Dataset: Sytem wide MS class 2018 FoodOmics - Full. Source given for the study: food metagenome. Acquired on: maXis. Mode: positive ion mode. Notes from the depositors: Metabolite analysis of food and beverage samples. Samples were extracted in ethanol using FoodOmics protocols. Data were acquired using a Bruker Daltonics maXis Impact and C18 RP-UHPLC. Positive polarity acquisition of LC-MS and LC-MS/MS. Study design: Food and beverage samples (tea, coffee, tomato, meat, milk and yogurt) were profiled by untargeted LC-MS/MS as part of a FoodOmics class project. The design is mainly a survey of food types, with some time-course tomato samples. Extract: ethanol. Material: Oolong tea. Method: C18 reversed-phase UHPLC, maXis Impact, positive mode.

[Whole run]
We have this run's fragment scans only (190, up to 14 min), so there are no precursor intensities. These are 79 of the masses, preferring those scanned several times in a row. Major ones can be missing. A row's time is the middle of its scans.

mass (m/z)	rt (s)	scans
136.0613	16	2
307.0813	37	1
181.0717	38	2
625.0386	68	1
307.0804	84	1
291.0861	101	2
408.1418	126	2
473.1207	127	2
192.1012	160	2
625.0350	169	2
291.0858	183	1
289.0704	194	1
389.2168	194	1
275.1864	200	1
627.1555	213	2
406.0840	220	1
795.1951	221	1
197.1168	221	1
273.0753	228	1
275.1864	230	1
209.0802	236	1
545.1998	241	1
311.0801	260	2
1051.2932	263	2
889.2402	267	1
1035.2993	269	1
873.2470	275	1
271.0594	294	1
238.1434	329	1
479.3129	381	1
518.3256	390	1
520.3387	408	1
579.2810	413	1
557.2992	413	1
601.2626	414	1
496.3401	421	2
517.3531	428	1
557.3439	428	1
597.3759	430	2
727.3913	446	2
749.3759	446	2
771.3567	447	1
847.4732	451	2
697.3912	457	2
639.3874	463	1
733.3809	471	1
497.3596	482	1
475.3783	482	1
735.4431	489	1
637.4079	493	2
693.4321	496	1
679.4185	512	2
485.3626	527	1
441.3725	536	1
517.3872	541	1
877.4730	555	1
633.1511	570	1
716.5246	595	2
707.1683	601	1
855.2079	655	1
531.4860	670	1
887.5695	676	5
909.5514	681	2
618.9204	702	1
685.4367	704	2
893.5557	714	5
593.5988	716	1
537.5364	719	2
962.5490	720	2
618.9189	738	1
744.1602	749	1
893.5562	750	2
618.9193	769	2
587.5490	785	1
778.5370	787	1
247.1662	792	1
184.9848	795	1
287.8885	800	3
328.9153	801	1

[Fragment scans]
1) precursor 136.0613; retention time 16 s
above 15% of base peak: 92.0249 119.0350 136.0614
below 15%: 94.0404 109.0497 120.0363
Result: Neutral formula C5H5N5 ([M+H]+); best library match Adenine, SMILES Nc1ncnc2[nH]cnc12. (Imidazopyrimidines).
Annotated peaks:
  136.0614 precursor
  119.0350 C5H3N4+ loss of NH3
  109.0497 C4H5N4+ loss of HCN
  94.0404 C4H4N3+ loss of CH2N2
  92.0249 C4H2N3+ loss of CH4N2

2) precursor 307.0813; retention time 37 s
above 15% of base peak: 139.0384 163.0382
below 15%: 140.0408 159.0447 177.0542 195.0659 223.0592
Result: C15H14O7, seen as [M+H]+. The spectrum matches Epigallocatechin, O1c2cc(O)cc(O)c2CC(O)C1c1cc(O)c(O)c(O)c1 (MSI level 2). Belongs to Flavonoids.
Annotated peaks:
  223.0592 C11H11O5+ loss of C4H4O2
  177.0542 C10H9O3+
  163.0382 C9H7O3+
  139.0384 C7H7O3+

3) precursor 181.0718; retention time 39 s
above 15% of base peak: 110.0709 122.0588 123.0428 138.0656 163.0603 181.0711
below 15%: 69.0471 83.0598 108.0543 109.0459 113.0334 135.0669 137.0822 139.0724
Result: [M+H]+, C7H8N4O2, Cn1cnc2c1c(=O)[nH]c(=O)n2C, Theobromine [level 2]. Compound class: Organoheterocyclic compounds > Imidazopyrimidines.
Annotated peaks:
  181.0711 precursor
  163.0603 C7H7N4O+ loss of H2O
  138.0656 C6H8N3O+ loss of HNCO
  137.0822 C6H9N4+ loss of CO2
  135.0669 C6H7N4+ loss of CH2O2
  113.0334 C4H5N2O2+ loss of C3H4N2
  110.0709 C5H8N3+ loss of C2HNO2
  83.0598 C4H7N2+ loss of C3H2N2O2

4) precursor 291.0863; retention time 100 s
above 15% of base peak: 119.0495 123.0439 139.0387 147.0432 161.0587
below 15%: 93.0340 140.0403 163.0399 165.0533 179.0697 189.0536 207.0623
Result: Level 2: epicatechin | C15H14O6 | [M+H]+ | Oc1cc(O)c2c(c1)OC(c1ccc(O)c(O)c1)C(O)C2 Ambiguous: 3`,4,4`,5,7-Pentahydroxyflavan (Oc1cc(O)c2c(c1)OC(c1ccc(O)c(O)c1)CC2O) fits too. (Flavonoids).
Annotated peaks:
  189.0536 C11H9O3+
  179.0697 C10H11O3+
  165.0533 C9H9O3+
  161.0587 C10H9O2+
  147.0432 C9H7O2+
  139.0387 C7H7O3+
  123.0439 C7H7O2+
  119.0495 C8H7O+

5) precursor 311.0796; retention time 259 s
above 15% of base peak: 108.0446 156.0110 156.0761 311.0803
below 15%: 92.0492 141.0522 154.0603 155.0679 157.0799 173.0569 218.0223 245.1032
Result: [M+H]+ of C12H14N4O4S, probably Sulfadimethoxine, COc1cc(NS(=O)(=O)c2ccc(N)cc2)nc(OC)n1. Confidence 0.79. Class: Benzene and substituted derivatives.
Ranked candidates for C12H14N4O4S [M+H]+:
  0.79 Sulfadimethoxine, COc1cc(NS(=O)(=O)c2ccc(N)cc2)nc(OC)n1
  0.09 sulphamoprine, COc1cc(OC)nc(NS(=O)(=O)c2ccc(N)cc2)n1
  0.05 Sulfadoxine, COc1ncnc(NS(=O)(=O)c2ccc(N)cc2)c1OC
  0.07 not listed
Annotated peaks:
  311.0803 precursor
  245.1032 C12H13N4O2+ loss of H2O2S
  218.0223 C6H8N3O4S+ (*S(=O)(=O)Nc1cc(OC)nc(OC)n1)
  156.0761 C6H10N3O2+ (*Nc1cc(OC)nc(OC)n1)
  156.0110 C6H6NO2S+ (*S(=O)(=O)c1ccc(N)cc1)
  154.0603 C6H8N3O2+ (*Nc1cc(OC)nc(OC)n1)
  108.0446 C6H6NO+
  92.0492 C6H6N+ (*c1ccc(N)cc1)

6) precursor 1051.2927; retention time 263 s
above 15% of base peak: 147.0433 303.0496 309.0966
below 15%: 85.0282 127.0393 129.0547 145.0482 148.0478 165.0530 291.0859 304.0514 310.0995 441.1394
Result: Ion C47H55O27+, likely [M+H]+ of C47H54O27; structure open. Confidence 0.97. Class: Flavonoids.
Ranked candidates for C47H54O27 [M+H]+:
  0.11 Camelliquercetiside A, CC1OC(OCC2OC(Oc3c(-c4ccc(O)c(O)c4)oc4cc(O)cc(O)c4c3=O)C(OC(=O)C=Cc3ccc(O)cc3)C(OC3OCC(O)C(O)C3O)C2O)C(O)C(OC2OC(CO)C(O)C(O)C2O)C1O
  0.89 not listed
Annotated peaks:
  441.1394 C20H25O11+
  309.0966 C15H17O7+
  303.0496 C15H11O7+
  291.0859 C15H15O6+
  147.0433 C9H7O2+
  145.0482 C6H9O4+
  129.0547 C6H9O3+
  127.0393 C6H7O3+
  85.0282 C4H5O2+

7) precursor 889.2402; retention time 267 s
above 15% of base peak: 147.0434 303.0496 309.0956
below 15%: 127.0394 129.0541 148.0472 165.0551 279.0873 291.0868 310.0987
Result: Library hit: camelliquercetiside C; C41H44O22; [M+H]+; CC1OC(OCC2OC(Oc3c(-c4ccc(O)c(O)c4)oc4cc(O)cc(O)c4c3=O)C(OC(=O)C=Cc3ccc(O)cc3)C(OC3OCC(O)C(O)C3O)C2O)C(O)C(O)C1O. No standard was run, so an isomer is possible. (Phenylpropanoids and polyketides > Flavonoids).
Annotated peaks:
  309.0956 C15H17O7+
  303.0496 C15H11O7+
  291.0868 C15H15O6+
  165.0551 C9H9O3+
  147.0434 C9H7O2+
  129.0541 C6H9O3+
  127.0394 C6H7O3+

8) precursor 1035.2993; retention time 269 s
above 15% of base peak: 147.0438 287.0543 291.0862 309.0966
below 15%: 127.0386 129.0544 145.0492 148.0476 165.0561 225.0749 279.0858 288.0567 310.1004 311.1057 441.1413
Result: [M+H]+ of C47H54O26; a weak lead is CC1OC(OCC2OC(Oc3c(-c4ccc(O)cc4)oc4cc(O)cc(O)c4c3=O)C(OC(=O)C=Cc3ccc(O)cc3)C(OC3OCC(O)C(O)C3O)C2O)C(O)C(OC2OC(CO)C(O)C(O)C2O)C1O or something close to it. Confidence 0.53. Class: Flavonoids.
Ranked candidates for C47H54O26 [M+H]+:
  0.40 CC1OC(OCC2OC(Oc3c(-c4ccc(O)cc4)oc4cc(O)cc(O)c4c3=O)C(OC(=O)C=Cc3ccc(O)cc3)C(OC3OCC(O)C(O)C3O)C2O)C(O)C(OC2OC(CO)C(O)C(O)C2O)C1O
  0.04 CC1OC(OCC2OC(Oc3c(-c4ccc(O)cc4)oc4cc(O)cc(O)c4c3=O)C(OC(=O)C=Cc3ccc(O)cc3)C(OC3OC(CO)C(O)C(O)C3O)C2O)C(O)C(OC2OCC(O)C(O)C2O)C1O (in silico)
  0.56 not listed
Annotated peaks:
  441.1413 C13H29O16+
  309.0966 C15H17O7+
  291.0862 C15H15O6+
  287.0543 C15H11O6+
  279.0858 C14H15O6+
  225.0749 C11H13O5+
  147.0438 C9H7O2+
  145.0492 C6H9O4+
  129.0544 C6H9O3+
  127.0386 C6H7O3+

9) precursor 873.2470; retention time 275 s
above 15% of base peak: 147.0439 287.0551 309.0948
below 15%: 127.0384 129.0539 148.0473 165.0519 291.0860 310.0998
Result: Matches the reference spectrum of camellikaempferoside A. Formula C41H44O21, ion [M+H]+, structure CC1OC(OCC2OC(Oc3c(-c4ccc(O)cc4)oc4cc(O)cc(O)c4c3=O)C(OC(=O)C=Cc3ccc(O)cc3)C(OC3OCC(O)C(O)C3O)C2O)C(O)C(O)C1O. Regioisomers cannot be ruled out by MS2. (Flavonoids).
Annotated peaks:
  309.0948 C15H17O7+
  291.0860 C15H15O6+
  287.0551 C15H11O6+
  147.0439 C9H7O2+
  129.0539 C6H9O3+
  127.0384 C6H7O3+

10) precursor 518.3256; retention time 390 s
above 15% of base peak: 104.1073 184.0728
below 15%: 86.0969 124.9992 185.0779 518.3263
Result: lysophosphatidylcholine; LPC 18:3; C26H48NO7P; [M+H]+.
Annotated peaks:
  518.3263 precursor
  184.0728 C5H15NO4P+
  124.9992 C2H6O4P+
  104.1073 C5H14NO+
  86.0969 C5H12N+

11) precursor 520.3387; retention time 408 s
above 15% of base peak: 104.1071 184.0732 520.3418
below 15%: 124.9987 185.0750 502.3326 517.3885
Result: LPC 18:2, C26H50NO7P, [M+H]+; lysophosphatidylcholine by its class-specific fragments.
Annotated peaks:
  520.3418 precursor
  184.0732 C5H15NO4P+
  124.9987 C2H6O4P+
  104.1071 C5H14NO+

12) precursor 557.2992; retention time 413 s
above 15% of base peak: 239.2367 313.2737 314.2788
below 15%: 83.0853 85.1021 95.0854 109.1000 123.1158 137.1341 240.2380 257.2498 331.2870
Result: Tentatively the lipid SQMG 16:0 (C25H48O11S, [M+H]+). Confidence 0.66.
Annotated peaks:
  313.2737 C19H37O3+
  239.2367 C16H31O+
  123.1158 C9H15+
  109.1000 C8H13+
  95.0854 C7H11+
  83.0853 C6H11+

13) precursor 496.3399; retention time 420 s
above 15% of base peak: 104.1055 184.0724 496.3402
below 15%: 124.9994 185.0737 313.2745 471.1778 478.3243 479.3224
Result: Level 3: LPC 16:0 | C24H50NO7P | [M+H]+.
Annotated peaks:
  496.3402 precursor
  313.2745 C19H37O3+
  184.0724 C5H15NO4P+
  124.9994 C2H6O4P+

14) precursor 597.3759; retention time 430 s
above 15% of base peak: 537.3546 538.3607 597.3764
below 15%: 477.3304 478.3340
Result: Ion C34H54NaO7+, likely [M+Na]+ of C34H54O7; structure open. Confidence 0.99.
Annotated peaks:
  597.3764 precursor
  537.3546 C32H50NaO5+ loss of C2H4O2
  477.3304 C30H46NaO3+

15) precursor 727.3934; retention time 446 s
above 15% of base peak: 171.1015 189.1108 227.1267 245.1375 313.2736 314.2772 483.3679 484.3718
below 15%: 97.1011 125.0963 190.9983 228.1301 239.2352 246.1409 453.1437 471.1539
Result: Tentatively the lipid SQDG 25:1;O2 (C34H62O14S, [M+H]+). Confidence 0.53.
Annotated peaks:
  483.3679 C28H51O6+
  471.1539 C18H31O12S+
  453.1437 C18H29O11S+
  313.2736 C19H37O3+
  245.1375 C12H21O5+
  239.2352 C16H31O+
  227.1267 C12H19O4+
  189.1108 C9H17O4+
  171.1015 C9H15O3+
  125.0963 C8H13O+
  97.1011 C7H13+

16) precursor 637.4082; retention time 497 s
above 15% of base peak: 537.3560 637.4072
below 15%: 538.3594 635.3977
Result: Ion C37H58NaO7+, likely [M+Na]+ of C37H58O7; structure open. Confidence 0.98.
Ranked candidates for C37H58O7 [M+Na]+:
  0.11 CC=C(C)C(=O)OC1CC(C)(C)CC2C3=CCC4C5(C)CCC(O)C(C)(C)C5CCC4(C)C3(C)C(O)C(O)C12COC(C)=O
  0.06 CC=C(C)C(=O)OC1C(O)C2(COC(C)=O)C(O)CC3(C)C(=CCC4C5(C)CCC(O)C(C)(C)C5CCC43C)C2CC1(C)C
  0.05 CC=C(C)C(=O)OC1CC(C)(C)CC2C3=CCC4C5(C)CCC(O)C(C)(C)C5CCC4(C)C3(C)C(O)C(OC(C)=O)C12CO
  0.05 CC=C(C)C(=O)OC1CC(C)(C)CC2C3=CCC4C5(C)CCC(O)C(C)(C)C5CCC4(C)C3(C)C(OC(C)=O)C(O)C12CO
  0.73 not listed

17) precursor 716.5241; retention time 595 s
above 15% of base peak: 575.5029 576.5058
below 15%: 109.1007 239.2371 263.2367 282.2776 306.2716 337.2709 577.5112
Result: PE 34:2, C39H74NO8P, [M+H]+; phosphatidylethanolamine by its class-specific fragments.
Annotated peaks:
  575.5029 C37H67O4+
  337.2709 C21H37O3+
  282.2776 C18H36NO+
  263.2367 C18H31O+
  239.2371 C16H31O+
  109.1007 C8H13+

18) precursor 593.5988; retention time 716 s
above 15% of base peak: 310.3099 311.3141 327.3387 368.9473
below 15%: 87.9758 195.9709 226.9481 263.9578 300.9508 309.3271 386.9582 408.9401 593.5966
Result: Likely CCCCCCCCCCCCCCCCCC(=O)NCCNC(=O)CCCCCCCCCCCCCCCCC or a close isomer (C38H76N2O2, [M+H]+). Confidence 0.74. Class: Fatty Acyls.
Annotated peaks:
  593.5966 precursor
  310.3099 C20H40NO+
  309.3271 C20H41N2+

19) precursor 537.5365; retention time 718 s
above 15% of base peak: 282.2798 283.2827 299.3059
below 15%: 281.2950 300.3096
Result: [M+H]+ of C34H68N2O2; a weak lead is N-[2-(hexadecanoylamino)ethyl]hexadecanamide, CCCCCCCCCCCCCCCC(=O)NCCNC(=O)CCCCCCCCCCCCCCC or something close to it. Confidence 0.68. Class: Fatty Acyls.
Annotated peaks:
  299.3059 C18H39N2O+
  282.2798 C18H36NO+
  281.2950 C18H37N2+

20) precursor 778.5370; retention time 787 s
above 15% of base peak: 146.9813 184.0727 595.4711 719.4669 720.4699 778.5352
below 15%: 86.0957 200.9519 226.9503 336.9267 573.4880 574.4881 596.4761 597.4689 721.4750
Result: Lipid PC 36:6 (C44H76NO8P, [M+H]+); chains and positions are not fixed. Confidence 0.97.
Annotated peaks:
  778.5352 precursor
  720.4699 C41H69O8P+•
  573.4880 C37H65O4+
  184.0727 C5H15NO4P+
  86.0957 C5H12N+

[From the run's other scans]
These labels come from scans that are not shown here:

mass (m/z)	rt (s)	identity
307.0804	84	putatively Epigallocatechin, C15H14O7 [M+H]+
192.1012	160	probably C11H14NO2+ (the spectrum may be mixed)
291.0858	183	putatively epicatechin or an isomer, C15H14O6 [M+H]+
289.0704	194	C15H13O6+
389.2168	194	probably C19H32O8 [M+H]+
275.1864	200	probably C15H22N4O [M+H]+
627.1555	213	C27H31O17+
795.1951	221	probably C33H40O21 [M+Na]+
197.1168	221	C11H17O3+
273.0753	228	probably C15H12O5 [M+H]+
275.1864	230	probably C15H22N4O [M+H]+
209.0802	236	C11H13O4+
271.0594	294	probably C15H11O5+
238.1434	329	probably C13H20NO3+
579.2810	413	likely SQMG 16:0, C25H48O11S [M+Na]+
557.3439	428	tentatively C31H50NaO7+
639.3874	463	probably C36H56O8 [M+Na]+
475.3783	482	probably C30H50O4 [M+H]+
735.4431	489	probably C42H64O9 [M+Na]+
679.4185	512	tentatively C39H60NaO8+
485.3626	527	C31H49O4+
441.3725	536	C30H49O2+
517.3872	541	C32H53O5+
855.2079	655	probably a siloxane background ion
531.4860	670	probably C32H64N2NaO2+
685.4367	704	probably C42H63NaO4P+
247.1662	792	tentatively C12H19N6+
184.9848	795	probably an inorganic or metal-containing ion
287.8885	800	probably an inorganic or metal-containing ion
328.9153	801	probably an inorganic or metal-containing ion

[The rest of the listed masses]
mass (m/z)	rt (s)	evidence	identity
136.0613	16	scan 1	putatively Adenine, C5H5N5 [M+H]+
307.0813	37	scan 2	putatively Epigallocatechin, C15H14O7 [M+H]+
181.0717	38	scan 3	putatively Theobromine, C7H8N4O2 [M+H]+
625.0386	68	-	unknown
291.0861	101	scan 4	putatively epicatechin or an isomer, C15H14O6 [M+H]+
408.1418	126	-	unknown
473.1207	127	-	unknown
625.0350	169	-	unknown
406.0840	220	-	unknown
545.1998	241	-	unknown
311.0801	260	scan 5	likely Sulfadimethoxine, C12H14N4O4S [M+H]+, often an added standard
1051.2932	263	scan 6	probably C47H54O27 [M+H]+
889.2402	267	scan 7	putatively camelliquercetiside C or an isomer, C41H44O22 [M+H]+
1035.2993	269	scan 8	tentatively CC1OC(OCC2OC(Oc3c(-c4ccc(O)cc4)oc4cc(O)cc(O)c4c3=O)C(OC(=O)C=Cc3ccc(O)cc3)C(OC3OCC(O)C(O)C3O)C2O)C(O)C(OC2OC(CO)C(O)C(O)C2O)C1O or an isomer, C47H54O26 [M+H]+
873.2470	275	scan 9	putatively camellikaempferoside A or an isomer, C41H44O21 [M+H]+
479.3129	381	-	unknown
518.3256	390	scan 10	LPC 18:3, C26H48NO7P [M+H]+
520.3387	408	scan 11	LPC 18:2, C26H50NO7P [M+H]+
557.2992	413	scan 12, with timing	probably [M+H]+ of the molecule that gives 579.2810 (likely SQMG 16:0)
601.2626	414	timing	probably [M+2Na-H]+ of the molecule that gives 579.2810 (likely SQMG 16:0)
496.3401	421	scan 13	LPC 16:0, C24H50NO7P [M+H]+
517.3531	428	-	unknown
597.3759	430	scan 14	probably C34H54O7 [M+Na]+
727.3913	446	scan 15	tentatively SQDG 25:1;O2, C34H62O14S [M+H]+
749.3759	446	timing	probably [M+Na]+ of the molecule that gives 727.3913 (tentatively SQDG 25:1;O2)
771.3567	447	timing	probably [M+2Na-H]+ of the molecule that gives 727.3913 (tentatively SQDG 25:1;O2)
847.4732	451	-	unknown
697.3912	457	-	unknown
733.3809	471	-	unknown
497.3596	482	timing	probably [M+Na]+ of the molecule that gives 475.3783 (C30H50O4)
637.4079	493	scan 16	probably C37H58O7 [M+Na]+
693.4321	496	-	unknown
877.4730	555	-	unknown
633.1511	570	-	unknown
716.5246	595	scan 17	PE 34:2, C39H74NO8P [M+H]+
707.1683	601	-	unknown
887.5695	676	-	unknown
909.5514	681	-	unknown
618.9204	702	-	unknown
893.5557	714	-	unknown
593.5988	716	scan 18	likely CCCCCCCCCCCCCCCCCC(=O)NCCNC(=O)CCCCCCCCCCCCCCCCC or an isomer, C38H76N2O2 [M+H]+, usually a lab contaminant
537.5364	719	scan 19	tentatively N-[2-(hexadecanoylamino)ethyl]hexadecanamide or an isomer, C34H68N2O2 [M+H]+, usually a lab contaminant
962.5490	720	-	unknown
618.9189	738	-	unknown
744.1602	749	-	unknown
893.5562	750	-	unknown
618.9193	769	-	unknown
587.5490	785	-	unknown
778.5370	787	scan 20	PC 36:6, C44H76NO8P [M+H]+

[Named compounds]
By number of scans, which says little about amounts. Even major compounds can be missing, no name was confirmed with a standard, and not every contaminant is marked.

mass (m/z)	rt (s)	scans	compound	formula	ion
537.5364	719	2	tentatively N-[2-(hexadecanoylamino)ethyl]hexadecanamide or an isomer, usually a lab contaminant	C34H68N2O2	[M+H]+
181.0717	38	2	putatively Theobromine	C7H8N4O2	[M+H]+
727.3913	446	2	tentatively SQDG 25:1;O2	C34H62O14S	[M+H]+
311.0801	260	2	likely Sulfadimethoxine, often an added standard	C12H14N4O4S	[M+H]+
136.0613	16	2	putatively Adenine	C5H5N5	[M+H]+
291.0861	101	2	putatively epicatechin or an isomer	C15H14O6	[M+H]+
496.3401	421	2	LPC 16:0	C24H50NO7P	[M+H]+
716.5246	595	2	PE 34:2	C39H74NO8P	[M+H]+
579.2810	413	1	likely SQMG 16:0	C25H48O11S	[M+Na]+
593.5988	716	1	likely CCCCCCCCCCCCCCCCCC(=O)NCCNC(=O)CCCCCCCCCCCCCCCCC or an isomer, usually a lab contaminant	C38H76N2O2	[M+H]+
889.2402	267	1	putatively camelliquercetiside C or an isomer	C41H44O22	[M+H]+
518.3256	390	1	LPC 18:3	C26H48NO7P	[M+H]+
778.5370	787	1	PC 36:6	C44H76NO8P	[M+H]+
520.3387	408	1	LPC 18:2	C26H50NO7P	[M+H]+
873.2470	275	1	putatively camellikaempferoside A or an isomer	C41H44O21	[M+H]+
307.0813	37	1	putatively Epigallocatechin	C15H14O7	[M+H]+
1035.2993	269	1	tentatively CC1OC(OCC2OC(Oc3c(-c4ccc(O)cc4)oc4cc(O)cc(O)c4c3=O)C(OC(=O)C=Cc3ccc(O)cc3)C(OC3OCC(O)C(O)C3O)C2O)C(O)C(OC2OC(CO)C(O)C(O)C2O)C1O or an isomer	C47H54O26	[M+H]+